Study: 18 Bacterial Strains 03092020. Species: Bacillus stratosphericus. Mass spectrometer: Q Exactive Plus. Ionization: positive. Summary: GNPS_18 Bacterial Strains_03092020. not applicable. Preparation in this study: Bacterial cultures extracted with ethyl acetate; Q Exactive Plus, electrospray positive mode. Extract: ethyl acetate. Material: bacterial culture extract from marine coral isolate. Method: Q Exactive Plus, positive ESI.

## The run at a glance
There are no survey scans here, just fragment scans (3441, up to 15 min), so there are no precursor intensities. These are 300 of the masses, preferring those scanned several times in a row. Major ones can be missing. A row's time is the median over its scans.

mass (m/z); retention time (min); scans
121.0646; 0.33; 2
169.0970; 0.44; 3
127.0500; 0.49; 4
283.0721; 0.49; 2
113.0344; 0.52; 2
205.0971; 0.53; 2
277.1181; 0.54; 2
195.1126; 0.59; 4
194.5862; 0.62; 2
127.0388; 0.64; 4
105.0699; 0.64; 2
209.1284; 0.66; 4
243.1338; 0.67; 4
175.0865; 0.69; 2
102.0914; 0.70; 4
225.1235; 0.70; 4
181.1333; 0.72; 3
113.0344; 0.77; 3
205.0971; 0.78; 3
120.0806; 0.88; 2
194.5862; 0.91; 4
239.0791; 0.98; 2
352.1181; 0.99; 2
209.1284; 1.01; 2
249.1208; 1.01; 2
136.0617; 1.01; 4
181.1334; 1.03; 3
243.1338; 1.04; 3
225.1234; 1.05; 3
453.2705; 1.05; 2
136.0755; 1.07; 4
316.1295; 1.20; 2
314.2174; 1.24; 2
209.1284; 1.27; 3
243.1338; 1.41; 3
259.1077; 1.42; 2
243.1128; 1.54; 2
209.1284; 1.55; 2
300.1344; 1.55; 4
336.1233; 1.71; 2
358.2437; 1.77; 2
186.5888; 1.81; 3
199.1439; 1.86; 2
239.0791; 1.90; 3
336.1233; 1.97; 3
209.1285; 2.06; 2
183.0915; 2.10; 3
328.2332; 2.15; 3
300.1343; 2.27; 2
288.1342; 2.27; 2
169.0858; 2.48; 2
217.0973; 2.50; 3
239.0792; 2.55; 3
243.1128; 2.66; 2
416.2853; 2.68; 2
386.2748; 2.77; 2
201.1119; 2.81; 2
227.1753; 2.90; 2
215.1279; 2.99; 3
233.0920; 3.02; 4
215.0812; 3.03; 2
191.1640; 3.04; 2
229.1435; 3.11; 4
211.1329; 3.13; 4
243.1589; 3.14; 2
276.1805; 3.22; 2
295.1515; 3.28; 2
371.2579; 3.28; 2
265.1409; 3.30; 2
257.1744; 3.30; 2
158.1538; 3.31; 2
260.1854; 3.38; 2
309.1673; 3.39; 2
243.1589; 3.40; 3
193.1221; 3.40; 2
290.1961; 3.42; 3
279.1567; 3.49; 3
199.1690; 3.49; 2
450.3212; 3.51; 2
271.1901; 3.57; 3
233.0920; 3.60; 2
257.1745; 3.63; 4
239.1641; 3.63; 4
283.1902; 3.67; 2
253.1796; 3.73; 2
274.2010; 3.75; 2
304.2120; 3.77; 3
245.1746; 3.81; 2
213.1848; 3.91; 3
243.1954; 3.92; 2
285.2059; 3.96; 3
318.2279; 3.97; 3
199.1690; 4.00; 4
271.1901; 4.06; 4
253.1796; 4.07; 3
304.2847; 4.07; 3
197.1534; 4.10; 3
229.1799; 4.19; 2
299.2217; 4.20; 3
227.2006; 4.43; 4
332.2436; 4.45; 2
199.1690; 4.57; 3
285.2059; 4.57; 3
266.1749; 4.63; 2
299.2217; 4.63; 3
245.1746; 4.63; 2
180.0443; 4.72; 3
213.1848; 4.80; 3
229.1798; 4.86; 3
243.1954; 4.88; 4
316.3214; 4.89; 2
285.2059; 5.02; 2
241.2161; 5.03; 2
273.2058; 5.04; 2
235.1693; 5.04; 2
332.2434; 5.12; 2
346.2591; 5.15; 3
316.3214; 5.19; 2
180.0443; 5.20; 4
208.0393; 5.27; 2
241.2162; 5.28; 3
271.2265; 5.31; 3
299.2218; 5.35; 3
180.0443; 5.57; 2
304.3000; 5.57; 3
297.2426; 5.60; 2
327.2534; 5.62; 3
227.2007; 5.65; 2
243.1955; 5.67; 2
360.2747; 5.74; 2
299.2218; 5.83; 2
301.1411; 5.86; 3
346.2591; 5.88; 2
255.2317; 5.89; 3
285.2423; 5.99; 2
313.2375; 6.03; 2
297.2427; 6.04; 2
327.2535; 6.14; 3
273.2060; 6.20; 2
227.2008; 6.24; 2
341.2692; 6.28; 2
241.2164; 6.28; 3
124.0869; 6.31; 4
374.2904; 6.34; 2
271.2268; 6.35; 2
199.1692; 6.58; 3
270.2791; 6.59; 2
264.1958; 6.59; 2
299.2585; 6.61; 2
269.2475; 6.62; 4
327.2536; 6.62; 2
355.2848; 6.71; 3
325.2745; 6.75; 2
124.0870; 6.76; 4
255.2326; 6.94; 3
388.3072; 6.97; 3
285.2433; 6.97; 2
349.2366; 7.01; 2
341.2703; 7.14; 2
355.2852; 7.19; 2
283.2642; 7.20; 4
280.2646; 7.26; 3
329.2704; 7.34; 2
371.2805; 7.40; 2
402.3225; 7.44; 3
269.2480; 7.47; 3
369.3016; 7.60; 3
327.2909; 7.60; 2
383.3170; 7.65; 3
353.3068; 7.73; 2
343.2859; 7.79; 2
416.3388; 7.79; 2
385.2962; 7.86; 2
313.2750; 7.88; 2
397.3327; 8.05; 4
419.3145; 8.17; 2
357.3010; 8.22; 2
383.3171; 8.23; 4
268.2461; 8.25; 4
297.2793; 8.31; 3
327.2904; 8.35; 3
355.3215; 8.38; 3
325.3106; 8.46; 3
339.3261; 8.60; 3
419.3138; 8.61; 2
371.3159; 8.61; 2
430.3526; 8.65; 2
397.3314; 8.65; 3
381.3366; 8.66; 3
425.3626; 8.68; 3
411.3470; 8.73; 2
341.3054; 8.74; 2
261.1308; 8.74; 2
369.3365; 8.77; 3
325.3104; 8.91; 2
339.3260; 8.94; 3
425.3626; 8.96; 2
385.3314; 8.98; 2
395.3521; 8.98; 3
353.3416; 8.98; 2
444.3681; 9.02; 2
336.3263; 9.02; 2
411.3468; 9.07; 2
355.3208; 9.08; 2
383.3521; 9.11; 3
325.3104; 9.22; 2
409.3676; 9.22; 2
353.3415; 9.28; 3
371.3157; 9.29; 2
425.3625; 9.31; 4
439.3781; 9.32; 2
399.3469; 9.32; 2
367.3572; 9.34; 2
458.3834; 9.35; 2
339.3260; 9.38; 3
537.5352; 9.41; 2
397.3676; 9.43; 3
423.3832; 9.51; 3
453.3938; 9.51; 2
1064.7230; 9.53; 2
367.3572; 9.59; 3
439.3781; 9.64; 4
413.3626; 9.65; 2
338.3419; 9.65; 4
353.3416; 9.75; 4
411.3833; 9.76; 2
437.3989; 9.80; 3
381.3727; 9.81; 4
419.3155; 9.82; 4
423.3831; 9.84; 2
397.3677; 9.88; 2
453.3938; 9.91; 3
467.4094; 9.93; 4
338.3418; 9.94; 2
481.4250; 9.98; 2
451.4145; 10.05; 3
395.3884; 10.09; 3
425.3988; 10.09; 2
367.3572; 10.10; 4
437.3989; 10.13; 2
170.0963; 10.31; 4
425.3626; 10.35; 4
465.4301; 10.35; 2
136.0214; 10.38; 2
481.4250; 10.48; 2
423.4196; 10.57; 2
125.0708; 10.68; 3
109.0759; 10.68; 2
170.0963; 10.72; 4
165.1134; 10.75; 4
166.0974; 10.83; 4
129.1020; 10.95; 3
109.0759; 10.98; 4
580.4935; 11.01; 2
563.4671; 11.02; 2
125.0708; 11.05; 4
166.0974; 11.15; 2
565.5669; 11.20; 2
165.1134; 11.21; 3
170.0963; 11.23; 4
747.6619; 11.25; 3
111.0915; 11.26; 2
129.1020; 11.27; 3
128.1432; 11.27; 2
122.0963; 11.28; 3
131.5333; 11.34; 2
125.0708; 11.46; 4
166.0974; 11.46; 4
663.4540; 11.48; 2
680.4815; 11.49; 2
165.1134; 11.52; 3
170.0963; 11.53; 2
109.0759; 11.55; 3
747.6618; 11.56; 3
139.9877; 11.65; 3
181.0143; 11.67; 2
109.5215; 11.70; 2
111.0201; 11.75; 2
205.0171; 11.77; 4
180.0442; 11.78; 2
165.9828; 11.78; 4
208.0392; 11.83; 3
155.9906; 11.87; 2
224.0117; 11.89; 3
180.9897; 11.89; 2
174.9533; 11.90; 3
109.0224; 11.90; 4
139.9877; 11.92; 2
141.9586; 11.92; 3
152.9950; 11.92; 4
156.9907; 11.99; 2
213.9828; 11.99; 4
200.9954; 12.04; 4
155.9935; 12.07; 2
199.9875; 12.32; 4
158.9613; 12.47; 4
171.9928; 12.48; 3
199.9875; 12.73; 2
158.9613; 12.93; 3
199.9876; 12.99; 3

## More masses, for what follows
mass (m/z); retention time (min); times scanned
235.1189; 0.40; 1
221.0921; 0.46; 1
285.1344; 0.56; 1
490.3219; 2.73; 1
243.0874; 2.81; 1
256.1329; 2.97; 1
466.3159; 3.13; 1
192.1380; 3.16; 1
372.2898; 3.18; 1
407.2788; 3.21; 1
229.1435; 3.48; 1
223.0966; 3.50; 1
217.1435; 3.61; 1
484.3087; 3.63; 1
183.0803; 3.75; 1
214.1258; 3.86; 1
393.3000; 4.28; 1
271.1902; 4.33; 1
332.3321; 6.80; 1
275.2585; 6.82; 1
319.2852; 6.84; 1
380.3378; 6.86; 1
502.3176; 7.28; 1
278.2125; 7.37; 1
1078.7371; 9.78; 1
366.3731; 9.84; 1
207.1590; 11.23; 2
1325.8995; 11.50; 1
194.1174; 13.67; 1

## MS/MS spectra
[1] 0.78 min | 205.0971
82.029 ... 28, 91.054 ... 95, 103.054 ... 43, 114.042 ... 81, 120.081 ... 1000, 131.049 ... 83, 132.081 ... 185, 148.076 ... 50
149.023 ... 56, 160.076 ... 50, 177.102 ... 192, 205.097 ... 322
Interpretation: [M+H]+ of C11H12N2O2; a weak lead is O=C1CNC(=O)C(Cc2ccccc2)N1 or something close to it. Class: Carboxylic acids and derivatives.
Annotated peaks:
- m/z 205.097 C11H13N2O2+ precursor
- m/z 177.102 C10H13N2O+ (CO lost)
- m/z 160.076 C10H10NO+ (CH3NO lost)
- m/z 148.076 C9H10NO+ (C2H3NO lost)
- m/z 132.081 C9H10N+ (C2H3NO2 lost)
- m/z 131.049 C9H7O+ (C2H6N2O lost)
- m/z 120.081 C8H10N+ (C3H3NO2 lost)
- m/z 103.054 C8H7+
- m/z 91.054 C7H7+

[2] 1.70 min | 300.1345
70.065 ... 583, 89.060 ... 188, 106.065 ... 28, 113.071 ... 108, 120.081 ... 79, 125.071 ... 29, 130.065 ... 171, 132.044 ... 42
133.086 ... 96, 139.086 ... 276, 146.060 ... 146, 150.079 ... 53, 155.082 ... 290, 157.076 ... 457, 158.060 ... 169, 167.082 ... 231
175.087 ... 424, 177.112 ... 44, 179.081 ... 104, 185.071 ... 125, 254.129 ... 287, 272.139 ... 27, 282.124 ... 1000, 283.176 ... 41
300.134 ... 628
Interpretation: [M+H]+ of C16H17N3O3; a weak lead is O=C1C2CC3(O)c4ccccc4NC3N2C(=O)C2CCCN12 or something close to it. Class: Indoles and derivatives.
Annotated peaks:
- m/z 300.134 C16H18N3O3+ precursor
- m/z 282.124 C16H16N3O2+ (H2O lost)
- m/z 254.129 C15H16N3O+ (CH2O2 lost)
- m/z 185.071 C11H9N2O+
- m/z 179.081 C9H11N2O2+
- m/z 175.087 C10H11N2O+
- m/z 167.082 C8H11N2O2+
- m/z 158.060 C10H8NO+
- m/z 157.076 C10H9N2+
- m/z 155.082 C7H11N2O2+
- m/z 146.060 C9H8NO+
- m/z 139.086 C7H11N2O+
- m/z 132.044 C8H6NO+
- m/z 130.065 C9H8N+
- m/z 120.081 C8H10N+
- m/z 113.071 C5H9N2O+
- m/z 70.065 C4H8N+

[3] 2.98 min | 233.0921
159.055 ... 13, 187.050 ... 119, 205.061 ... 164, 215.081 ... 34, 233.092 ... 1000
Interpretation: nalidixic acid, CCn1cc(C(=O)O)c(=O)c2ccc(C)nc21; C12H12N2O3, [M+H]+. No standard was run. Class: Diazanaphthalenes.
Ranked candidates for C12H12N2O3 [M+H]+:
- 0.93 nalidixic acid, CCn1cc(C(=O)O)c(=O)c2ccc(C)nc21
- 0.07 something else
Annotated peaks:
- m/z 233.092 C12H13N2O3+ precursor
- m/z 215.081 C12H11N2O2+ (H2O lost)
- m/z 205.061 C10H9N2O3+ (C2H4 lost)
- m/z 187.050 C10H7N2O2+ (C2H6O lost)
- m/z 159.055 C9H7N2O+ (C3H6O2 lost)

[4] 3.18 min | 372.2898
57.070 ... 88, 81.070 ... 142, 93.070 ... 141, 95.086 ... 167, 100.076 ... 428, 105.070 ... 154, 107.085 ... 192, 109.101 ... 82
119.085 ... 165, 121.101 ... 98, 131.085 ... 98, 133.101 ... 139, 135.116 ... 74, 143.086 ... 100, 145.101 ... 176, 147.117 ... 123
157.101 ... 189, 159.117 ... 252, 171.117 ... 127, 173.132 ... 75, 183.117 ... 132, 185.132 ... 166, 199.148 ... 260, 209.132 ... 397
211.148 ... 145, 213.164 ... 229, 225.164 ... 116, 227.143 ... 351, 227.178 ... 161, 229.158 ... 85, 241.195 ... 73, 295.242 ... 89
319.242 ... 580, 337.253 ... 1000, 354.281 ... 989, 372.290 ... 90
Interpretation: [M+H-2H2O]+ of C24H41NO4; a weak lead is CC(CCC(N)=O)C1CCC2C3C(O)CC4CC(O)CCC4(C)C3CC(O)C12C or something close to it. Class: Steroids and steroid derivatives.
Ranked candidates for C24H41NO4 [M+H-2H2O]+:
- 0.38 CC(CCC(N)=O)C1CCC2C3C(O)CC4CC(O)CCC4(C)C3CC(O)C12C
- 0.62 something else
Annotated peaks:
- m/z 372.290 C24H38NO2+ precursor
- m/z 354.281 C24H36NO+ (H2O lost)
- m/z 337.253 C24H33O+ (H2O + NH3 lost)
- m/z 319.242 C24H31+ (2 H2O + NH3 lost)
- m/z 295.242 C22H31+ (C2H7NO2 lost)
- m/z 241.195 C18H25+
- m/z 229.158 C16H21O+
- m/z 227.143 C16H19O+
- m/z 225.164 C17H21+
- m/z 213.164 C16H21+
- m/z 211.148 C16H19+
- m/z 199.148 C15H19+
- m/z 185.132 C14H17+
- m/z 183.117 C14H15+
- m/z 173.132 C13H17+
- m/z 171.117 C13H15+
- m/z 159.117 C12H15+
- m/z 157.101 C12H13+
- m/z 147.117 C11H15+
- m/z 145.101 C11H13+
- m/z 143.086 C11H11+
- m/z 135.116 C10H15+
- m/z 133.101 C10H13+
- m/z 131.085 C10H11+
- m/z 121.101 C9H13+
- m/z 119.085 C9H11+
- m/z 109.101 C8H13+
- m/z 107.085 C8H11+
- m/z 105.070 C8H9+
- m/z 100.076 C5H10NO+
- m/z 95.086 C7H11+
- m/z 93.070 C7H9+
- m/z 81.070 C6H9+
- m/z 57.070 C4H9+

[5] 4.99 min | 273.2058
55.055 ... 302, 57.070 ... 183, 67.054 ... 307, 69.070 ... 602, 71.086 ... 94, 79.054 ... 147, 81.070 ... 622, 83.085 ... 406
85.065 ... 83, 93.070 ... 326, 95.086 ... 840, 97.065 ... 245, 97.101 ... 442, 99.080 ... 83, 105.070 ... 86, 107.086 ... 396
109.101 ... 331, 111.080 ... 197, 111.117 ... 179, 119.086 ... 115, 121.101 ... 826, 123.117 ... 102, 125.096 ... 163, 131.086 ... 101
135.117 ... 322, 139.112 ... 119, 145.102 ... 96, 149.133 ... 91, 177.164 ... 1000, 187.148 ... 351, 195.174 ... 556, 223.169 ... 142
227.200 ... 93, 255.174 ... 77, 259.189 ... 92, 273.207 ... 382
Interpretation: [M+H]+ of C15H28O4; a weak lead is 14-methoxy-14-oxotetradecanoic acid, COC(=O)CCCCCCCCCCCCC(=O)O or something close to it.
Ranked candidates for C15H28O4 [M+H]+:
- 0.35 14-methoxy-14-oxotetradecanoic acid, COC(=O)CCCCCCCCCCCCC(=O)O
- 0.06 Pentadecanedioic acid, O=C(O)CCCCCCCCCCCCCC(=O)O
- 0.59 something else
Annotated peaks:
- m/z 273.207 C15H29O4+ precursor
- m/z 259.189 C14H27O4+ (CH2 lost)
- m/z 227.200 C14H27O2+ (CH2O2 lost)
- m/z 223.169 C14H23O2+
- m/z 195.174 C13H23O+ (C2H6O3 lost)
- m/z 187.148 C14H19+
- m/z 177.164 C13H21+
- m/z 149.133 C11H17+
- m/z 145.102 C11H13+
- m/z 139.112 C9H15O+
- m/z 135.117 C10H15+
- m/z 131.086 C10H11+
- m/z 125.096 C8H13O+
- m/z 123.117 C9H15+
- m/z 121.101 C9H13+
- m/z 119.086 C9H11+
- m/z 111.117 C8H15+
- m/z 111.080 C7H11O+
- m/z 109.101 C8H13+
- m/z 107.086 C8H11+
- m/z 105.070 C8H9+
- m/z 99.080 C6H11O+
- m/z 97.101 C7H13+
- m/z 97.065 C6H9O+
- m/z 95.086 C7H11+
- m/z 93.070 C7H9+
- m/z 85.065 C5H9O+
- m/z 83.085 C6H11+
- m/z 81.070 C6H9+
- m/z 79.054 C6H7+
- m/z 71.086 C5H11+
- m/z 69.070 C5H9+
- m/z 67.054 C5H7+
- m/z 57.070 C4H9+
- m/z 55.055 C4H7+

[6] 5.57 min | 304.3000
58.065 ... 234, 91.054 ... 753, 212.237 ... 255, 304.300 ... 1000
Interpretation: [M]+ of C21H38N: Benzododecinium, CCCCCCCCCCCC[N+](C)(C)Cc1ccccc1, or an isomer much like it. Class: Benzene and substituted derivatives.
Annotated peaks:
- m/z 304.300 C21H38N+ precursor
- m/z 212.237 C14H30N+ (C7H8 lost)
- m/z 91.054 C7H7+
- m/z 58.065 C3H8N+

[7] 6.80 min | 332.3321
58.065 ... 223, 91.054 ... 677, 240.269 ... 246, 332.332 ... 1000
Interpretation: [M]+ of C23H42N: Benzyl-dimethyl-tetradecylammonium, CCCCCCCCCCCCCC[N+](C)(C)Cc1ccccc1, or an isomer much like it. Class: Benzene and substituted derivatives.
Annotated peaks:
- m/z 332.332 C23H42N+ precursor
- m/z 240.269 C16H34N+ (C7H8 lost)
- m/z 91.054 C7H7+
- m/z 58.065 C3H8N+

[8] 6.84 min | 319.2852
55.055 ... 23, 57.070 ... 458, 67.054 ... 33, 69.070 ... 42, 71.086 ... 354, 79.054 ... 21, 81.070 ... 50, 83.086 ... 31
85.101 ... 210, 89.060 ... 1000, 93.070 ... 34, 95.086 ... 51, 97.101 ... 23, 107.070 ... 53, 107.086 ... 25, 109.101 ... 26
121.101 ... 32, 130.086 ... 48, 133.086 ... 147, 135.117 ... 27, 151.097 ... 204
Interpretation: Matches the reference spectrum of Triethylene Glycol Monododecyl Ether. Formula C18H38O4, ion [M+H]+, structure CCCCCCCCCCCCOCCOCCOCCO. Branching and double-bond position are not determined by this spectrum.
Annotated peaks:
- m/z 151.097 C6H15O4+
- m/z 107.070 C4H11O3+
- m/z 97.101 C7H13+
- m/z 85.101 C6H13+
- m/z 71.086 C5H11+
- m/z 57.070 C4H9+

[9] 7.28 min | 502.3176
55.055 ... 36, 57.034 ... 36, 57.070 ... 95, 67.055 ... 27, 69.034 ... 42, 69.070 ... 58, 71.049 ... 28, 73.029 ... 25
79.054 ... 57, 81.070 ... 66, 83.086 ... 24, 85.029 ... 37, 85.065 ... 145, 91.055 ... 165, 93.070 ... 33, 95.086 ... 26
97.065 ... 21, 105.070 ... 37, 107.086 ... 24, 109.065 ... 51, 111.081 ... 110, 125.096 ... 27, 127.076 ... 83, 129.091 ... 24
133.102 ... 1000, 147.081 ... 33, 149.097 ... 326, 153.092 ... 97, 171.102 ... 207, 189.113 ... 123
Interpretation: Likely CCCc1ccc(C2OC(C(O)CO)C3OC(c4ccc(CCC)cc4)OC(CCC)C3O2)cc1 (C29H40O6, [M+NH4]+).
Ranked candidates for C29H40O6 [M+NH4]+:
- 0.80 CCCc1ccc(C2OC(C(O)CO)C3OC(c4ccc(CCC)cc4)OC(CCC)C3O2)cc1
- 0.20 something else
Annotated peaks:
- m/z 189.113 C9H17O4+
- m/z 171.102 C9H15O3+
- m/z 153.092 C9H13O2+
- m/z 149.097 C10H13O+
- m/z 133.102 C10H13+
- m/z 127.076 C7H11O2+
- m/z 111.081 C7H11O+
- m/z 109.065 C7H9O+
- m/z 91.055 C7H7+ benzyl/tropylium
- m/z 85.065 C5H9O+
- m/z 81.070 C6H9+
- m/z 79.054 C6H7+
- m/z 69.070 C5H9+
- m/z 69.034 C4H5O+
- m/z 57.070 C4H9+

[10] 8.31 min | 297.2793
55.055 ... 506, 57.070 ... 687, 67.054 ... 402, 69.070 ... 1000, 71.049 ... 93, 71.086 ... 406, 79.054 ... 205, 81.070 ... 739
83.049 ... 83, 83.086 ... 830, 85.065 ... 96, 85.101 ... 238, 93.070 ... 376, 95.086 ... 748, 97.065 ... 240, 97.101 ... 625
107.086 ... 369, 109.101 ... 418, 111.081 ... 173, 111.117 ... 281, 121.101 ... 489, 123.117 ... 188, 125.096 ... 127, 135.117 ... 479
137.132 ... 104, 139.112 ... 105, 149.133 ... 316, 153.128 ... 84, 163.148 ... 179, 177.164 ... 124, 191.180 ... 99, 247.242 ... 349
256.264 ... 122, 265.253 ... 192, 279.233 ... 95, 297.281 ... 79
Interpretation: A weak lead: FA 18:1 methyl ester, C19H36O2, [M+H]+.
Annotated peaks:
- m/z 297.281 C19H37O2+ precursor
- m/z 265.253 C18H33O+ (CH4O lost)
- m/z 247.242 C18H31+
- m/z 163.148 C12H19+
- m/z 153.128 C10H17O+
- m/z 149.133 C11H17+
- m/z 139.112 C9H15O+
- m/z 137.132 C10H17+
- m/z 135.117 C10H15+
- m/z 125.096 C8H13O+
- m/z 123.117 C9H15+
- m/z 121.101 C9H13+
- m/z 111.117 C8H15+
- m/z 111.081 C7H11O+
- m/z 109.101 C8H13+
- m/z 107.086 C8H11+
- m/z 97.101 C7H13+
- m/z 97.065 C6H9O+
- m/z 95.086 C7H11+
- m/z 93.070 C7H9+
- m/z 85.101 C6H13+
- m/z 85.065 C5H9O+
- m/z 83.086 C6H11+
- m/z 83.049 C5H7O+
- m/z 81.070 C6H9+
- m/z 79.054 C6H7+
- m/z 71.086 C5H11+
- m/z 71.049 C4H7O+
- m/z 69.070 C5H9+
- m/z 67.054 C5H7+
- m/z 57.070 C4H9+
- m/z 55.055 C4H7+

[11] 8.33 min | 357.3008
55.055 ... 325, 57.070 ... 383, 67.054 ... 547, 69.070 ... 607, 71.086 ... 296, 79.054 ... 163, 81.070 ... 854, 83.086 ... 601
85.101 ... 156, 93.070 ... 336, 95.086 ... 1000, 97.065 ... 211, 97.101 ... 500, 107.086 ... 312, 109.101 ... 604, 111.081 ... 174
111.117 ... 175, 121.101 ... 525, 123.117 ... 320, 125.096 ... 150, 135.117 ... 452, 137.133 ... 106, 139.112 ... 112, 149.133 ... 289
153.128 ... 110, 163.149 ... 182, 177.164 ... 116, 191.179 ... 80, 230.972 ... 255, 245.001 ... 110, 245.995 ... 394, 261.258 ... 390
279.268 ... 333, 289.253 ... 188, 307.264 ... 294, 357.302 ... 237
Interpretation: Lipid MG 18:1 (C21H40O4, [M+H]+); chains and positions are not fixed.
Annotated peaks:
- m/z 357.302 C21H41O4+ precursor
- m/z 307.264 C20H35O2+
- m/z 289.253 C20H33O+
- m/z 279.268 C19H35O+ (C2H6O3 lost)
- m/z 261.258 C19H33+
- m/z 191.179 C14H23+
- m/z 177.164 C13H21+
- m/z 163.149 C12H19+
- m/z 153.128 C10H17O+
- m/z 149.133 C11H17+
- m/z 139.112 C9H15O+
- m/z 137.133 C10H17+
- m/z 135.117 C10H15+
- m/z 125.096 C8H13O+
- m/z 123.117 C9H15+
- m/z 121.101 C9H13+
- m/z 111.117 C8H15+
- m/z 111.081 C7H11O+
- m/z 109.101 C8H13+
- m/z 107.086 C8H11+
- m/z 97.101 C7H13+
- m/z 97.065 C6H9O+
- m/z 95.086 C7H11+
- m/z 93.070 C7H9+
- m/z 85.101 C6H13+
- m/z 83.086 C6H11+
- m/z 81.070 C6H9+
- m/z 79.054 C6H7+
- m/z 71.086 C5H11+
- m/z 69.070 C5H9+
- m/z 67.054 C5H7+
- m/z 57.070 C4H9+
- m/z 55.055 C4H7+

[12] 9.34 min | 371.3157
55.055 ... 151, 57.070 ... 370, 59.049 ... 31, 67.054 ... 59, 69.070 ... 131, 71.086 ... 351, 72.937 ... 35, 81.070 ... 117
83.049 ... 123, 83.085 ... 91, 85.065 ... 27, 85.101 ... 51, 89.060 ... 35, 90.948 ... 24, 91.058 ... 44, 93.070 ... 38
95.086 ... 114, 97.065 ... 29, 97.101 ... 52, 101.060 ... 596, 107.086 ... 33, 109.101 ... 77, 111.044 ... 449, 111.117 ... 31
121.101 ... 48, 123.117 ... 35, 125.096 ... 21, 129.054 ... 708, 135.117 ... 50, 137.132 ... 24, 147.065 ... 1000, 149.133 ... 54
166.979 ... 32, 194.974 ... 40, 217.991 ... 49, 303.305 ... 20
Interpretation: C22H42O4, [M+H]+: Di(2-ethylhexyl) adipate or an isomer (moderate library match). CCCCC(CC)COC(=O)CCCCC(=O)OCC(CC)CCCC. (Lipids and lipid-like molecules > Fatty Acyls).
Annotated peaks:
- m/z 147.065 C6H11O4+
- m/z 129.054 C6H9O3+
- m/z 111.044 C6H7O2+
- m/z 101.060 C5H9O2+
- m/z 83.049 C5H7O+
- m/z 71.086 C5H11+
- m/z 57.070 C4H9+
- m/z 55.055 C4H7+

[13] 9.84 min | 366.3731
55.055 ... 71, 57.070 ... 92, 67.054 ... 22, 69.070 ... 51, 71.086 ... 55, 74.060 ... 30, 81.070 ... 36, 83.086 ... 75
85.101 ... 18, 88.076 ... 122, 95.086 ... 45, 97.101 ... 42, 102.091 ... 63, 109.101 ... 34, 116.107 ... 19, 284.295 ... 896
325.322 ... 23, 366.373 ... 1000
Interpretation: [M+H]+ of C24H47NO; a weak lead is N-cyclohexyloctadecanamide, CCCCCCCCCCCCCCCCCC(=O)NC1CCCCC1 or something close to it.
Annotated peaks:
- m/z 366.373 C24H48NO+ precursor
- m/z 284.295 C18H38NO+ (C6H10 lost)
- m/z 102.091 C5H12NO+
- m/z 97.101 C7H13+
- m/z 95.086 C7H11+
- m/z 88.076 C4H10NO+
- m/z 83.086 C6H11+
- m/z 81.070 C6H9+
- m/z 71.086 C5H11+
- m/z 69.070 C5H9+
- m/z 57.070 C4H9+
- m/z 55.055 C4H7+

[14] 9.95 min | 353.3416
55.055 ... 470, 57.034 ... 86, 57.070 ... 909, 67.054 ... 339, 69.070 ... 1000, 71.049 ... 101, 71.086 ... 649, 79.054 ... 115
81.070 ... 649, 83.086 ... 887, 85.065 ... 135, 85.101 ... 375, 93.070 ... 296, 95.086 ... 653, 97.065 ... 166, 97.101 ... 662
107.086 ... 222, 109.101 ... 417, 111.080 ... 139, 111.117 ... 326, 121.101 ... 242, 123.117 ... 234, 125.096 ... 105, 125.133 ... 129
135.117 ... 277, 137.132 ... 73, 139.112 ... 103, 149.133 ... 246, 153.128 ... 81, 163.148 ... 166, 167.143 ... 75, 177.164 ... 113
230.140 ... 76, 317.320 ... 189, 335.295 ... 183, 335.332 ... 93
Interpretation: Likely the lipid FA 23:1 (C23H44O2, [M+H]+).
Annotated peaks:
- m/z 335.332 C23H43O+ (H2O lost)
- m/z 317.320 C23H41+ (2 H2O lost)
- m/z 177.164 C13H21+
- m/z 167.143 C11H19O+
- m/z 163.148 C12H19+
- m/z 153.128 C10H17O+
- m/z 149.133 C11H17+
- m/z 139.112 C9H15O+
- m/z 137.132 C10H17+
- m/z 135.117 C10H15+
- m/z 125.133 C9H17+
- m/z 125.096 C8H13O+
- m/z 123.117 C9H15+
- m/z 121.101 C9H13+
- m/z 111.117 C8H15+
- m/z 111.080 C7H11O+
- m/z 109.101 C8H13+
- m/z 107.086 C8H11+
- m/z 97.101 C7H13+
- m/z 97.065 C6H9O+
- m/z 95.086 C7H11+
- m/z 93.070 C7H9+
- m/z 85.101 C6H13+
- m/z 85.065 C5H9O+
- m/z 83.086 C6H11+
- m/z 81.070 C6H9+
- m/z 79.054 C6H7+
- m/z 71.086 C5H11+
- m/z 71.049 C4H7O+
- m/z 69.070 C5H9+
- m/z 67.054 C5H7+
- m/z 57.070 C4H9+
- m/z 57.034 C3H5O+
- m/z 55.055 C4H7+

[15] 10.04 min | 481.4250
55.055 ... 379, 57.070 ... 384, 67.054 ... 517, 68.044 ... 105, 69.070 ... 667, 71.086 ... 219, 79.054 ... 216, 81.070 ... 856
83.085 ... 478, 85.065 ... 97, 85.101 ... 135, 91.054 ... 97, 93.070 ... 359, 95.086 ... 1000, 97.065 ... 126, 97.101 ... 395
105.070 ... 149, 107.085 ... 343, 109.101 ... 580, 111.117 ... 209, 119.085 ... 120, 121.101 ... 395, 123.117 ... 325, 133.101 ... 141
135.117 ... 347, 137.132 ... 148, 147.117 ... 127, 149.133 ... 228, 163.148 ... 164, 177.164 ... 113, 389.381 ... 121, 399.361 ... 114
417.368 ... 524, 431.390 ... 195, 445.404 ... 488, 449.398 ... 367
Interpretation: A weak lead: FA 29:2;O2 methyl ester, C30H56O4, [M+H]+.
Annotated peaks:
- m/z 449.398 C29H53O3+ (CH4O lost)
- m/z 445.404 C30H53O2+ (2 H2O lost)
- m/z 431.390 C29H51O2+
- m/z 399.361 C28H47O+
- m/z 177.164 C13H21+
- m/z 163.148 C12H19+
- m/z 149.133 C11H17+
- m/z 147.117 C11H15+
- m/z 137.132 C10H17+
- m/z 135.117 C10H15+
- m/z 133.101 C10H13+
- m/z 123.117 C9H15+
- m/z 121.101 C9H13+
- m/z 119.085 C9H11+
- m/z 111.117 C8H15+
- m/z 109.101 C8H13+
- m/z 107.085 C8H11+
- m/z 105.070 C8H9+
- m/z 97.101 C7H13+
- m/z 97.065 C6H9O+
- m/z 95.086 C7H11+
- m/z 93.070 C7H9+
- m/z 91.054 C7H7+
- m/z 85.101 C6H13+
- m/z 85.065 C5H9O+
- m/z 83.085 C6H11+
- m/z 81.070 C6H9+
- m/z 79.054 C6H7+
- m/z 71.086 C5H11+
- m/z 69.070 C5H9+
- m/z 67.054 C5H7+
- m/z 57.070 C4H9+
- m/z 55.055 C4H7+

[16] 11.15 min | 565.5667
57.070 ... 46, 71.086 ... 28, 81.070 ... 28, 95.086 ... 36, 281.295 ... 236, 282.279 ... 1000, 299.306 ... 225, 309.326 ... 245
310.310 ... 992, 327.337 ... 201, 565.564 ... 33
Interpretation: Likely N-[2-(hexadecanoylamino)ethyl]octadecanamide, CCCCCCCCCCCCCCCCCC(=O)NCCNC(=O)CCCCCCCCCCCCCCC or a close isomer (C36H72N2O2, [M+H]+). Class: Fatty Acyls.
Annotated peaks:
- m/z 565.564 C36H73N2O2+ precursor
- m/z 327.337 C20H43N2O+
- m/z 310.310 C20H40NO+
- m/z 309.326 C20H41N2+
- m/z 299.306 C18H39N2O+
- m/z 282.279 C18H36NO+
- m/z 281.295 C18H37N2+
- m/z 57.070 C4H9+

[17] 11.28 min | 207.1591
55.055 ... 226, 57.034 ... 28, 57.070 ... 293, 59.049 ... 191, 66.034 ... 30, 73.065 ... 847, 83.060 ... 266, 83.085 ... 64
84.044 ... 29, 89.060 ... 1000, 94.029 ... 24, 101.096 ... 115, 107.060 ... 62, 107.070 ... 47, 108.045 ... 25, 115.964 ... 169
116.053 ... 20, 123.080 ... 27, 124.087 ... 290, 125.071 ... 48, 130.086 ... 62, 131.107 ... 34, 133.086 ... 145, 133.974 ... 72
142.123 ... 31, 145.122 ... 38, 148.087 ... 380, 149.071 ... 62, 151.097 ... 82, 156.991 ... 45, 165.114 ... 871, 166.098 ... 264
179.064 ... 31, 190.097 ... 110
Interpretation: Likely Triethylene glycol monobutyl ether, CCCCOCCOCCOCCO (C10H22O4, [M+H]+). Class: Organooxygen compounds.
Ranked candidates for C10H22O4 [M+H]+:
- 0.71 Triethylene glycol monobutyl ether, CCCCOCCOCCOCCO
- 0.29 something else
Annotated peaks:
- m/z 151.097 C6H15O4+ (C4H8 lost)
- m/z 133.086 C6H13O3+ (C4H10O lost)
- m/z 107.070 C4H11O3+
- m/z 101.096 C6H13O+
- m/z 89.060 C4H9O2+
- m/z 83.085 C6H11+
- m/z 73.065 C4H9O+
- m/z 59.049 C3H7O+
- m/z 57.070 C4H9+
- m/z 55.055 C4H7+

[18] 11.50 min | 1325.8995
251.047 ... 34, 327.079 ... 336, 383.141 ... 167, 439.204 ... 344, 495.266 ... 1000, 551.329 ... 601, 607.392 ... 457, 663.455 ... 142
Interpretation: Likely Tris(2,4-di-tert-butylphenyl)phosphate, CC(C)(C)c1ccc(OP(=O)(Oc2ccc(C(C)(C)C)cc2C(C)(C)C)Oc2ccc(C(C)(C)C)cc2C(C)(C)C)c(C(C)(C)C)c1 (C42H63O4P, [2M+H]+). This ion alone may not settle the call.
Annotated peaks:
- m/z 383.141 C22H24O4P+
- m/z 327.079 C18H16O4P+

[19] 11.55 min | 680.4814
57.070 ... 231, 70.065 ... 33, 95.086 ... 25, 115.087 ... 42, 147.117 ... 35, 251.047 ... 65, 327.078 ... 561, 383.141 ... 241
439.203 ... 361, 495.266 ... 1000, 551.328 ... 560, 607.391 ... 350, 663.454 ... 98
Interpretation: Comes out with scan 18, and the two masses fit one molecule, C42H63O4P, as [2M+H]+ there and [M+NH4]+ here. Likely Tris(2,4-di-tert-butylphenyl)phosphate, CC(C)(C)c1ccc(OP(=O)(Oc2ccc(C(C)(C)C)cc2C(C)(C)C)Oc2ccc(C(C)(C)C)cc2C(C)(C)C)c(C(C)(C)C)c1 (C42H63O4P, [M+NH4]+). Class: Organic phosphoric acids and derivatives.
Ranked candidates for C42H63O4P [M+NH4]+:
- 0.83 Tris(2,4-di-tert-butylphenyl)phosphate, CC(C)(C)c1ccc(OP(=O)(Oc2ccc(C(C)(C)C)cc2C(C)(C)C)Oc2ccc(C(C)(C)C)cc2C(C)(C)C)c(C(C)(C)C)c1
- 0.17 something else
Annotated peaks:
- m/z 663.454 C42H64O4P+ (NH3 lost)
- m/z 607.391 C38H56O4P+ (C4H11N lost)
- m/z 551.328 C34H48O4P+
- m/z 495.266 C30H40O4P+
- m/z 439.203 C26H32O4P+
- m/z 383.141 C22H24O4P+
- m/z 327.078 C18H16O4P+
- m/z 251.047 C12H12O4P+
- m/z 57.070 C4H9+

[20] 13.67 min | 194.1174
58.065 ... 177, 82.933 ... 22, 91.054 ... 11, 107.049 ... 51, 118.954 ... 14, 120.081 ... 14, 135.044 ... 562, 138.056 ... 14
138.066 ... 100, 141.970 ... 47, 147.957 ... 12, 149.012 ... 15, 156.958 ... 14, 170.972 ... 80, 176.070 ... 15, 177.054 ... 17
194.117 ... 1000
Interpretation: [M]+ of C11H16NO2; a weak lead is (4-carboxyphenyl)methyl-trimethylazanium, C[N+](C)(C)Cc1ccc(C(=O)O)cc1 or something close to it.
Ranked candidates for C11H16NO2 [M]+:
- 0.33 (4-carboxyphenyl)methyl-trimethylazanium, C[N+](C)(C)Cc1ccc(C(=O)O)cc1
- 0.06 (3-carboxyphenyl)methyl-trimethylazanium, C[N+](C)(C)Cc1cccc(C(=O)O)c1
- 0.61 something else
Annotated peaks:
- m/z 194.117 C11H16NO2+ precursor
- m/z 135.044 C8H7O2+ (C3H9N lost)
- m/z 107.049 C7H7O+ (C4H9NO lost)
- m/z 58.065 C3H8N+

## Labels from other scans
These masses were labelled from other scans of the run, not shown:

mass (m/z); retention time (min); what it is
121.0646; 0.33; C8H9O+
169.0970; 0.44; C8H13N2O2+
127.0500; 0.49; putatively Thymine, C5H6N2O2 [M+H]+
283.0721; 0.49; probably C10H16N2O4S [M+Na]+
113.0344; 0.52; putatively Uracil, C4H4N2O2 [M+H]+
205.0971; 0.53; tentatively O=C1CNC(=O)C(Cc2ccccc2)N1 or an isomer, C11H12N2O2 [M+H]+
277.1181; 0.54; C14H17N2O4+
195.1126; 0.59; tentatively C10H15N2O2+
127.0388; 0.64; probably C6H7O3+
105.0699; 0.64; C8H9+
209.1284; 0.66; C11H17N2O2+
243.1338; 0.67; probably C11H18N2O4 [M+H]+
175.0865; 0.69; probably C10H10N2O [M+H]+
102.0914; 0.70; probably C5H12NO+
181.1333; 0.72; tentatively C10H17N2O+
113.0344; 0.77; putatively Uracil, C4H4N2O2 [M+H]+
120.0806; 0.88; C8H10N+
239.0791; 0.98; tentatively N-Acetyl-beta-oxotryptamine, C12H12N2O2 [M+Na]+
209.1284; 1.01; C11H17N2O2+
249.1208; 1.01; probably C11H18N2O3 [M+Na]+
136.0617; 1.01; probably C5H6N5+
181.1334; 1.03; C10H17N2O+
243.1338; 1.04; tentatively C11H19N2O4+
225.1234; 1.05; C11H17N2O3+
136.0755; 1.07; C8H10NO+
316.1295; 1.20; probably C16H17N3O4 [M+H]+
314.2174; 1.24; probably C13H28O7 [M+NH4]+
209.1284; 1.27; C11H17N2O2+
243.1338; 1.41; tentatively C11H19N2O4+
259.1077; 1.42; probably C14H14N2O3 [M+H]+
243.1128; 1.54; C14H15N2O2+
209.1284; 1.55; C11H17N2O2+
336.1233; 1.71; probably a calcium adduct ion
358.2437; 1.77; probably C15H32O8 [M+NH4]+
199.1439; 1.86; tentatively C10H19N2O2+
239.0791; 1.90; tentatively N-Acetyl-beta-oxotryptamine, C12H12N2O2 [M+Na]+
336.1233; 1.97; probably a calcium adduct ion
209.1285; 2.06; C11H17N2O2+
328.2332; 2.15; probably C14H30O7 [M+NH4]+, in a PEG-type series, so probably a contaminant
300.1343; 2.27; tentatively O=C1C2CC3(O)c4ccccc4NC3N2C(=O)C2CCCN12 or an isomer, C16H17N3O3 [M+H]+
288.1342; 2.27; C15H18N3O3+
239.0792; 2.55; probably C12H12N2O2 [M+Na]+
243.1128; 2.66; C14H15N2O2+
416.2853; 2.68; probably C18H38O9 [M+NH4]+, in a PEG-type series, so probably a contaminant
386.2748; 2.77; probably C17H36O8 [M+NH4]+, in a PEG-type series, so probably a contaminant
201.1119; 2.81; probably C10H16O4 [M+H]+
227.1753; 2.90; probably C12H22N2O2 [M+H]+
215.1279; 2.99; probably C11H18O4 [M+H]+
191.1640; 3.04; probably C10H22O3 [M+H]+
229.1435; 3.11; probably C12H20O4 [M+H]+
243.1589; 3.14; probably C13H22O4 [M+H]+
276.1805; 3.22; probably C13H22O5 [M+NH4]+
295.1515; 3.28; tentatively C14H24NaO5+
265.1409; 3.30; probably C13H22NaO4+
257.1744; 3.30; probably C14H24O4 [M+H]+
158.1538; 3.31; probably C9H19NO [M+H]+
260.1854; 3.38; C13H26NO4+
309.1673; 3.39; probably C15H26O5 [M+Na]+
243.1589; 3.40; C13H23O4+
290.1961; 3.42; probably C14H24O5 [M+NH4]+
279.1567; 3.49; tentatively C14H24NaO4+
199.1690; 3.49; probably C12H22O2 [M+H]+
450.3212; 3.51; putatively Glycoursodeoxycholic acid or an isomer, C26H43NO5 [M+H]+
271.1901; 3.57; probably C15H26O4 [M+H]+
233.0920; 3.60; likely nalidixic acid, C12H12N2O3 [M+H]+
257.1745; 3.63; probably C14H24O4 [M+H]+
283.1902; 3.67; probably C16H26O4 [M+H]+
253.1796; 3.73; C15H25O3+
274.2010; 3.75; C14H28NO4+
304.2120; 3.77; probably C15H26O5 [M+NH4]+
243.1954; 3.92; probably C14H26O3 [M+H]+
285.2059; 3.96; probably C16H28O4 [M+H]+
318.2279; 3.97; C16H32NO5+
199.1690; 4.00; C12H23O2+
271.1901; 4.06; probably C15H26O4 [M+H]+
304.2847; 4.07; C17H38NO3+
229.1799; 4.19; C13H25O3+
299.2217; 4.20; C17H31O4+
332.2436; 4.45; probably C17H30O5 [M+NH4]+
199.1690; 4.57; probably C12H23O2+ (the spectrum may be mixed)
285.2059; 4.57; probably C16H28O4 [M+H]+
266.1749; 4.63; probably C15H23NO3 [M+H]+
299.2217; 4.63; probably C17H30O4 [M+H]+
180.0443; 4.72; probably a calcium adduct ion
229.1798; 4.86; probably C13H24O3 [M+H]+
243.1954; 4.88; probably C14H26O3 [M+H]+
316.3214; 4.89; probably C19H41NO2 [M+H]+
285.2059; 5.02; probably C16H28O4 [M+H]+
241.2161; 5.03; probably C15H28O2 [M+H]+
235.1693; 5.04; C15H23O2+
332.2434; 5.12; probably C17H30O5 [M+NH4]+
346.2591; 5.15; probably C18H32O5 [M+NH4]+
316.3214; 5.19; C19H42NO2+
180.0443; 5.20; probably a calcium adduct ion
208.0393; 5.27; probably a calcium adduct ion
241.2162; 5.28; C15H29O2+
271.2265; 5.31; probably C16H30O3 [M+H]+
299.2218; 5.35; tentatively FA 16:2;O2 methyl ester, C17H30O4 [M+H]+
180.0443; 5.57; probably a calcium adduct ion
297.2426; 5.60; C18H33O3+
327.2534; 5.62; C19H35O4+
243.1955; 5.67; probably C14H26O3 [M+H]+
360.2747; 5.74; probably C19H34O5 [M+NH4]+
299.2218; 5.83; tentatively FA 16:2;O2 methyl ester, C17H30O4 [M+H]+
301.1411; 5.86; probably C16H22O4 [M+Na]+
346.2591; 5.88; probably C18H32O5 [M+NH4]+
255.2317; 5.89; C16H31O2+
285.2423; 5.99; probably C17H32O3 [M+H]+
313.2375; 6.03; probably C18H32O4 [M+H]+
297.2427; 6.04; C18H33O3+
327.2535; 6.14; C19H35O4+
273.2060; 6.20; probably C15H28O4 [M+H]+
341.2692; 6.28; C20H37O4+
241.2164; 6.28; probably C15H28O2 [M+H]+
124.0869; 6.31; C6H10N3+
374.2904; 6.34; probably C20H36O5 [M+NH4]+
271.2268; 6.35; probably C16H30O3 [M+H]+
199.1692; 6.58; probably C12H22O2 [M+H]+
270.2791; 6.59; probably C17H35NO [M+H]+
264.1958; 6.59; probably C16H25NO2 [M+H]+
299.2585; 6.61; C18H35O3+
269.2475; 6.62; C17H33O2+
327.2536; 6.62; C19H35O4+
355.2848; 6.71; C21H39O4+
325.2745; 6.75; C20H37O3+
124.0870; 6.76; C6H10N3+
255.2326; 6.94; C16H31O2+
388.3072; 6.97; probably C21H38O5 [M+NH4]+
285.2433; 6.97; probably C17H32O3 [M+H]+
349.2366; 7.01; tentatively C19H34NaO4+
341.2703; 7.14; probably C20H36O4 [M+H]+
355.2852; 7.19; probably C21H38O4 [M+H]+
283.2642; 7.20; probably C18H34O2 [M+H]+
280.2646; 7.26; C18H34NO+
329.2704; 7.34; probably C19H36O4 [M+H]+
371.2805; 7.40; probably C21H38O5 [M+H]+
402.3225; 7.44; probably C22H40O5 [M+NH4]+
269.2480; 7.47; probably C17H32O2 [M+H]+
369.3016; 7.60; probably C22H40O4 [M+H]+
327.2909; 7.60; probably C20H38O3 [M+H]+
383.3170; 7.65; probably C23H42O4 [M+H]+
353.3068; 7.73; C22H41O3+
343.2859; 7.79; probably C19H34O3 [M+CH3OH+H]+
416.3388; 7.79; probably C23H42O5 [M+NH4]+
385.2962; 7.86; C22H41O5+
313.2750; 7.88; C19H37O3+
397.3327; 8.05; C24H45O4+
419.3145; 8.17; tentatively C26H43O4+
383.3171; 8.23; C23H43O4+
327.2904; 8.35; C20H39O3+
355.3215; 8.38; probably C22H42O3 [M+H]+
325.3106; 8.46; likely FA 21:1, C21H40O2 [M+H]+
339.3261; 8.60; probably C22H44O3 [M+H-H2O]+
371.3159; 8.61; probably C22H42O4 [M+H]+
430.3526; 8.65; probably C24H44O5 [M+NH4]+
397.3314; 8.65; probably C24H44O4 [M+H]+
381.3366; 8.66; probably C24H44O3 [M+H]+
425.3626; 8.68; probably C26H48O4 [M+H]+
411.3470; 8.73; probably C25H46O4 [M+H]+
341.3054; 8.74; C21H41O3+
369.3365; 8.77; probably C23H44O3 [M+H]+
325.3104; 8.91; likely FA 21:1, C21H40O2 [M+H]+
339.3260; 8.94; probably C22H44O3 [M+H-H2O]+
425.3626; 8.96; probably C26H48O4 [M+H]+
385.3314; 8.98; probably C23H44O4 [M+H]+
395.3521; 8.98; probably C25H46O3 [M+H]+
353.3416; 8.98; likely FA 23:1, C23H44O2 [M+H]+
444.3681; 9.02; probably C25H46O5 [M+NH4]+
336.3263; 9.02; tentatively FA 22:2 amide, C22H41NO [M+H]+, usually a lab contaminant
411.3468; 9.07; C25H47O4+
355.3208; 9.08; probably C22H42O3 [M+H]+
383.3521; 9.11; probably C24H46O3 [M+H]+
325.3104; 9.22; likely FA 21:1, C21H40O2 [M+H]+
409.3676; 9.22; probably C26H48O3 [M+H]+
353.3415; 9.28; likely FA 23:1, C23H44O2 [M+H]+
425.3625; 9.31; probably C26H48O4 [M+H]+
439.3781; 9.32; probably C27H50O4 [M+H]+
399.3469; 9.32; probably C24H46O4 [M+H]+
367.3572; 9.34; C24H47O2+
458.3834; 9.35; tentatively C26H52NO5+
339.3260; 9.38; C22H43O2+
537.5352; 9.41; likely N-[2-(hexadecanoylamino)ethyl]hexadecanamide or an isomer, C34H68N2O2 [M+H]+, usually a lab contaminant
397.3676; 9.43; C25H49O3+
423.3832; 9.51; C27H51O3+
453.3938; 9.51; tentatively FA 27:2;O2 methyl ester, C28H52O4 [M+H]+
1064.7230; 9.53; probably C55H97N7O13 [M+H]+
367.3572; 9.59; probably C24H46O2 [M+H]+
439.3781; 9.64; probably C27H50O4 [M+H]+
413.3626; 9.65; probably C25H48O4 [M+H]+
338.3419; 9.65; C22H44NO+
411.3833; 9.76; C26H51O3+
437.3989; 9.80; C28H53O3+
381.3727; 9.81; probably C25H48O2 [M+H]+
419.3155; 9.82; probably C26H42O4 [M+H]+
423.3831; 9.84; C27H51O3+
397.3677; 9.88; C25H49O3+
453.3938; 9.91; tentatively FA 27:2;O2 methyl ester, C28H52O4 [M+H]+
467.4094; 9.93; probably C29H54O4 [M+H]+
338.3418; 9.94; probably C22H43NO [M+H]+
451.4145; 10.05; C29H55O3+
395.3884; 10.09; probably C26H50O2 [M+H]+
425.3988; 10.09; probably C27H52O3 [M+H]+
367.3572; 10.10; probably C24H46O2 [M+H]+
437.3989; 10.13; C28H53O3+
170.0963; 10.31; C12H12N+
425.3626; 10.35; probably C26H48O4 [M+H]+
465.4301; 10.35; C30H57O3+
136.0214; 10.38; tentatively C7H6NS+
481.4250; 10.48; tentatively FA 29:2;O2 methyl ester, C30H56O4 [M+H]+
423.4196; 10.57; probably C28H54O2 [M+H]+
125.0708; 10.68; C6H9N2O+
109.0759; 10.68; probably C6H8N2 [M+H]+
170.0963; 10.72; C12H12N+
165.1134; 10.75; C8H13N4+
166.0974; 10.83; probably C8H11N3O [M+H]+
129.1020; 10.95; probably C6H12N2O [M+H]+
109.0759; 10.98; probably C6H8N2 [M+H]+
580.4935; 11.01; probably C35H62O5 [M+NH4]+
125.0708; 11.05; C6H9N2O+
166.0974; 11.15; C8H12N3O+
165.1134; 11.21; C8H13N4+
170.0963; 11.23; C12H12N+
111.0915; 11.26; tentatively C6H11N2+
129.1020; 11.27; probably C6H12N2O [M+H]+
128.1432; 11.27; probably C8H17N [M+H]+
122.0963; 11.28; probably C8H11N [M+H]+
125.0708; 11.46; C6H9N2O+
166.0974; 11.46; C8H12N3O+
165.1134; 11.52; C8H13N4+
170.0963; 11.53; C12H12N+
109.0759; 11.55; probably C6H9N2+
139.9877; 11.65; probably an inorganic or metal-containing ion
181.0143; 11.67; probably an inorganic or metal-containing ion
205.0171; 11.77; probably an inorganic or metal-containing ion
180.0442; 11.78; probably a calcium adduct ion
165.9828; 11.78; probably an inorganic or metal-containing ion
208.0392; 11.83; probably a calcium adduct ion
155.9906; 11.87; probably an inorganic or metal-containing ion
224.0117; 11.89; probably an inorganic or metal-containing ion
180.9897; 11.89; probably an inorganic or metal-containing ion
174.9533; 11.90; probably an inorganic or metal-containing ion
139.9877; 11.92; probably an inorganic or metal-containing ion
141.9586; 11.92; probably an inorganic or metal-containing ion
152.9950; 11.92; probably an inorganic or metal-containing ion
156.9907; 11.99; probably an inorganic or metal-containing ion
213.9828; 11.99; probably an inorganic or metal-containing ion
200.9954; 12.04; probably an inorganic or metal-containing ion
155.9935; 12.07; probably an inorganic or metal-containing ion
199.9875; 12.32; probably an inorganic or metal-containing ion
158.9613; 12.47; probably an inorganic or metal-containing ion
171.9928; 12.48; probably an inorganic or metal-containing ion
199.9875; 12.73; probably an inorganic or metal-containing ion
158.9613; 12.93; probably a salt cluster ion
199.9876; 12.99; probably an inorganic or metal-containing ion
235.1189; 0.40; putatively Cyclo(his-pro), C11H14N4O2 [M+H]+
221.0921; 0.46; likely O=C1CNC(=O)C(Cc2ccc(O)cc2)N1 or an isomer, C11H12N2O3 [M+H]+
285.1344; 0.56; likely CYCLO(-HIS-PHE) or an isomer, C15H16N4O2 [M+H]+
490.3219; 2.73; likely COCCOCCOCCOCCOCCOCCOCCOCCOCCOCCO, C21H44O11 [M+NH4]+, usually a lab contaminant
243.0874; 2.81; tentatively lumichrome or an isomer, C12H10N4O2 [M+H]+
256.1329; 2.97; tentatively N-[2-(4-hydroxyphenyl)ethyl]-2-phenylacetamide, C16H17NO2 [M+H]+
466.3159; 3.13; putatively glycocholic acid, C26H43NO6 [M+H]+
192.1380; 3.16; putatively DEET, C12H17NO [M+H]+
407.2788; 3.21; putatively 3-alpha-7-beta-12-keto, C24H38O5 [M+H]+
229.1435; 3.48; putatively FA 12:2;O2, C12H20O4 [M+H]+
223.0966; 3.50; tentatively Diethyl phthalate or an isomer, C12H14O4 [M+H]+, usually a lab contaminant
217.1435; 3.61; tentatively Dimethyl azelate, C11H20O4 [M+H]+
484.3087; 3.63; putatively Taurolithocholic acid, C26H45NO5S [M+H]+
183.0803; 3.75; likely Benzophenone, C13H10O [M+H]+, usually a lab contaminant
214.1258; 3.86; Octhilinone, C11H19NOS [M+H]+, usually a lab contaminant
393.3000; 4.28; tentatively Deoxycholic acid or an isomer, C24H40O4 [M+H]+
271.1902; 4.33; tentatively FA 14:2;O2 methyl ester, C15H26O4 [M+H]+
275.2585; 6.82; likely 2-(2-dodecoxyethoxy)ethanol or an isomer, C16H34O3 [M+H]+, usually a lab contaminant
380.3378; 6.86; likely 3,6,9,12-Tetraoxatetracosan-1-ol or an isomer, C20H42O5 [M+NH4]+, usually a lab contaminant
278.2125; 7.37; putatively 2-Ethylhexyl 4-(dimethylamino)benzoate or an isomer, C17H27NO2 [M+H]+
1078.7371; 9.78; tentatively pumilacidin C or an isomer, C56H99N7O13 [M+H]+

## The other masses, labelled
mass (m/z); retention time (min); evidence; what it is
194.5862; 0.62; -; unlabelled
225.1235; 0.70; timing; probably [M+H-H2O]+ of the molecule that gives 243.1338 (C11H18N2O4)
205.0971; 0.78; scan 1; tentatively O=C1CNC(=O)C(Cc2ccccc2)N1 or an isomer, C11H12N2O2 [M+H]+
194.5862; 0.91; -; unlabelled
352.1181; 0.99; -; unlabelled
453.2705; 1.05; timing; probably [2M+H]+ of the molecule that gives 249.1208 (C11H18N2O3)
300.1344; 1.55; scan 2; tentatively O=C1C2CC3(O)c4ccccc4NC3N2C(=O)C2CCCN12 or an isomer, C16H17N3O3 [M+H]+
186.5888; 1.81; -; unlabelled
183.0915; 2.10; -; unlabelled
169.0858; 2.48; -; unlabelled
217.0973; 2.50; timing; probably [M+H]+ of the molecule that gives 239.0792 (C12H12N2O2)
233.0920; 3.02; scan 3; nalidixic acid, C12H12N2O3 [M+H]+
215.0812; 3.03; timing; probably [M+H-H2O]+ of the molecule that gives 233.0920 (nalidixic acid)
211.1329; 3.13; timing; probably [M+H-H2O]+ of the molecule that gives 229.1435 (C12H20O4)
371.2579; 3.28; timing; probably [M+H-2H2O]+ of the molecule that gives 407.2788 (putatively 3-alpha-7-beta-12-keto)
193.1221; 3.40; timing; probably [M+H-2H2O]+ of the molecule that gives 229.1435 (putatively FA 12:2;O2)
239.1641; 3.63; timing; probably [M+H-H2O]+ of the molecule that gives 257.1745 (C14H24O4)
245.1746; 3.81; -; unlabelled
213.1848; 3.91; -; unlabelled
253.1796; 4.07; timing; probably [M+H-H2O]+ of the molecule that gives 271.1901 (C15H26O4)
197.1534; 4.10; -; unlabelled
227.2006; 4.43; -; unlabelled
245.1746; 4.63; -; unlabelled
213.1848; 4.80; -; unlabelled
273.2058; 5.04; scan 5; tentatively 14-methoxy-14-oxotetradecanoic acid or an isomer, C15H28O4 [M+H]+
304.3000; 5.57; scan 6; Benzododecinium or an isomer, C21H38N [M]+, usually a lab contaminant
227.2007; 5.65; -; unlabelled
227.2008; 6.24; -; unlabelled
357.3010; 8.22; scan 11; MG 18:1, C21H40O4 [M+H]+
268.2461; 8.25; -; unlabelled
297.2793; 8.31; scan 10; tentatively FA 18:1 methyl ester, C19H36O2 [M+H]+
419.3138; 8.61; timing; probably [M+Na]+ of the molecule that gives 397.3314 (C24H44O4)
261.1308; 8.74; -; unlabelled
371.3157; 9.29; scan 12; tentatively Di(2-ethylhexyl) adipate or an isomer, C22H42O4 [M+H]+, usually a lab contaminant
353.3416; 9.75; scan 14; likely FA 23:1, C23H44O2 [M+H]+
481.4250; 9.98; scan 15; tentatively FA 29:2;O2 methyl ester, C30H56O4 [M+H]+
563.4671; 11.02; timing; probably [M+H]+ of the molecule that gives 580.4935 (C35H62O5)
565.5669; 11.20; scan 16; likely N-[2-(hexadecanoylamino)ethyl]octadecanamide or an isomer, C36H72N2O2 [M+H]+, usually a lab contaminant
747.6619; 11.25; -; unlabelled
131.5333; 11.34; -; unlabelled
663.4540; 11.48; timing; probably [M+H]+ of the molecule that gives 680.4815 (likely Tris(2,4-di-tert-butylphenyl)phosphate), usually a lab contaminant
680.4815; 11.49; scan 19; likely Tris(2,4-di-tert-butylphenyl)phosphate, C42H63O4P [M+NH4]+, usually a lab contaminant
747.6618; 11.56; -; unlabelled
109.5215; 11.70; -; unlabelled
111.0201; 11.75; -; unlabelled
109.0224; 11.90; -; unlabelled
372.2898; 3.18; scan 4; tentatively CC(CCC(N)=O)C1CCC2C3C(O)CC4CC(O)CCC4(C)C3CC(O)C12C or an isomer, C24H41NO4 [M+H-2H2O]+
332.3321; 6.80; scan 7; Benzyl-dimethyl-tetradecylammonium or an isomer, C23H42N [M]+, usually a lab contaminant
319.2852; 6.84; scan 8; putatively Triethylene Glycol Monododecyl Ether or an isomer, C18H38O4 [M+H]+, usually a lab contaminant
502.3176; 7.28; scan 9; likely CCCc1ccc(C2OC(C(O)CO)C3OC(c4ccc(CCC)cc4)OC(CCC)C3O2)cc1, C29H40O6 [M+NH4]+
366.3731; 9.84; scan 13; tentatively N-cyclohexyloctadecanamide or an isomer, C24H47NO [M+H]+, usually a lab contaminant
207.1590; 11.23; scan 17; likely Triethylene glycol monobutyl ether, C10H22O4 [M+H]+, usually a lab contaminant
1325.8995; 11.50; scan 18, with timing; probably [2M+H]+ of the molecule that gives 680.4815 (likely Tris(2,4-di-tert-butylphenyl)phosphate), usually a lab contaminant
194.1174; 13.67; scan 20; tentatively (4-carboxyphenyl)methyl-trimethylazanium or an isomer, C11H16NO2 [M]+, usually a lab contaminant

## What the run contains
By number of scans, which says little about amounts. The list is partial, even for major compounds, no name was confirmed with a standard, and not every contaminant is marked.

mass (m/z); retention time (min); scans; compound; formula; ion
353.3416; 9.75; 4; likely FA 23:1; C23H44O2; [M+H]+
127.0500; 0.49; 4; putatively Thymine; C5H6N2O2; [M+H]+
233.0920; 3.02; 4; nalidixic acid; C12H12N2O3; [M+H]+
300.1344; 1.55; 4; tentatively O=C1C2CC3(O)c4ccccc4NC3N2C(=O)C2CCCN12 or an isomer; C16H17N3O3; [M+H]+
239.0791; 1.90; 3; tentatively N-Acetyl-beta-oxotryptamine; C12H12N2O2; [M+Na]+
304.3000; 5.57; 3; Benzododecinium or an isomer, usually a lab contaminant; C21H38N; [M]+
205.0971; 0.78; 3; tentatively O=C1CNC(=O)C(Cc2ccccc2)N1 or an isomer; C11H12N2O2; [M+H]+
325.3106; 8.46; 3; likely FA 21:1; C21H40O2; [M+H]+
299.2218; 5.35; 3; tentatively FA 16:2;O2 methyl ester; C17H30O4; [M+H]+
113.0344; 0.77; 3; putatively Uracil; C4H4N2O2; [M+H]+
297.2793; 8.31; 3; tentatively FA 18:1 methyl ester; C19H36O2; [M+H]+
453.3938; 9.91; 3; tentatively FA 27:2;O2 methyl ester; C28H52O4; [M+H]+
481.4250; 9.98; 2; tentatively FA 29:2;O2 methyl ester; C30H56O4; [M+H]+
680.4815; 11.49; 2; likely Tris(2,4-di-tert-butylphenyl)phosphate, usually a lab contaminant; C42H63O4P; [M+NH4]+
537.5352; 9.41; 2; likely N-[2-(hexadecanoylamino)ethyl]hexadecanamide or an isomer, usually a lab contaminant; C34H68N2O2; [M+H]+
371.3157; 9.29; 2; tentatively Di(2-ethylhexyl) adipate or an isomer, usually a lab contaminant; C22H42O4; [M+H]+
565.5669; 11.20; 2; likely N-[2-(hexadecanoylamino)ethyl]octadecanamide or an isomer, usually a lab contaminant; C36H72N2O2; [M+H]+
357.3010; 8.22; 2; MG 18:1; C21H40O4; [M+H]+
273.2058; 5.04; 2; tentatively 14-methoxy-14-oxotetradecanoic acid or an isomer; C15H28O4; [M+H]+
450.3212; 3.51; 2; putatively Glycoursodeoxycholic acid or an isomer; C26H43NO5; [M+H]+
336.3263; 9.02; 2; tentatively FA 22:2 amide, usually a lab contaminant; C22H41NO; [M+H]+
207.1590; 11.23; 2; likely Triethylene glycol monobutyl ether, usually a lab contaminant; C10H22O4; [M+H]+
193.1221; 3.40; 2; putatively FA 12:2;O2; C12H20O4; probably [M+H-2H2O]+
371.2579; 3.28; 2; putatively 3-alpha-7-beta-12-keto; C24H38O5; probably [M+H-2H2O]+
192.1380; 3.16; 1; putatively DEET; C12H17NO; [M+H]+
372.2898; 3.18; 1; tentatively CC(CCC(N)=O)C1CCC2C3C(O)CC4CC(O)CCC4(C)C3CC(O)C12C or an isomer; C24H41NO4; [M+H-2H2O]+
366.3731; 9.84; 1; tentatively N-cyclohexyloctadecanamide or an isomer, usually a lab contaminant; C24H47NO; [M+H]+
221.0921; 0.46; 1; likely O=C1CNC(=O)C(Cc2ccc(O)cc2)N1 or an isomer; C11H12N2O3; [M+H]+
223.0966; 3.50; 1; tentatively Diethyl phthalate or an isomer, usually a lab contaminant; C12H14O4; [M+H]+
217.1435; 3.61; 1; tentatively Dimethyl azelate; C11H20O4; [M+H]+
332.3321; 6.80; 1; Benzyl-dimethyl-tetradecylammonium or an isomer, usually a lab contaminant; C23H42N; [M]+
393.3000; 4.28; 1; tentatively Deoxycholic acid or an isomer; C24H40O4; [M+H]+
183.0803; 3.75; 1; likely Benzophenone, usually a lab contaminant; C13H10O; [M+H]+
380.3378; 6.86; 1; likely 3,6,9,12-Tetraoxatetracosan-1-ol or an isomer, usually a lab contaminant; C20H42O5; [M+NH4]+
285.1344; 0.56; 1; likely CYCLO(-HIS-PHE) or an isomer; C15H16N4O2; [M+H]+
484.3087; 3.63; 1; putatively Taurolithocholic acid; C26H45NO5S; [M+H]+
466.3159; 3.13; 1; putatively glycocholic acid; C26H43NO6; [M+H]+
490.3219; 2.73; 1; likely COCCOCCOCCOCCOCCOCCOCCOCCOCCOCCO, usually a lab contaminant; C21H44O11; [M+NH4]+
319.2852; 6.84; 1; putatively Triethylene Glycol Monododecyl Ether or an isomer, usually a lab contaminant; C18H38O4; [M+H]+
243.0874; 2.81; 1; tentatively lumichrome or an isomer; C12H10N4O2; [M+H]+
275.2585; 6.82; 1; likely 2-(2-dodecoxyethoxy)ethanol or an isomer, usually a lab contaminant; C16H34O3; [M+H]+
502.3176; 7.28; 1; likely CCCc1ccc(C2OC(C(O)CO)C3OC(c4ccc(CCC)cc4)OC(CCC)C3O2)cc1; C29H40O6; [M+NH4]+
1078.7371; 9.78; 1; tentatively pumilacidin C or an isomer; C56H99N7O13; [M+H]+
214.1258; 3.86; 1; Octhilinone, usually a lab contaminant; C11H19NOS; [M+H]+
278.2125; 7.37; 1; putatively 2-Ethylhexyl 4-(dimethylamino)benzoate or an isomer; C17H27NO2; [M+H]+
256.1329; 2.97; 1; tentatively N-[2-(4-hydroxyphenyl)ethyl]-2-phenylacetamide; C16H17NO2; [M+H]+
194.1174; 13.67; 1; tentatively (4-carboxyphenyl)methyl-trimethylazanium or an isomer, usually a lab contaminant; C11H16NO2; [M]+
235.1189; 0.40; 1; putatively Cyclo(his-pro); C11H14N4O2; [M+H]+
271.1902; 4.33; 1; tentatively FA 14:2;O2 methyl ester; C15H26O4; [M+H]+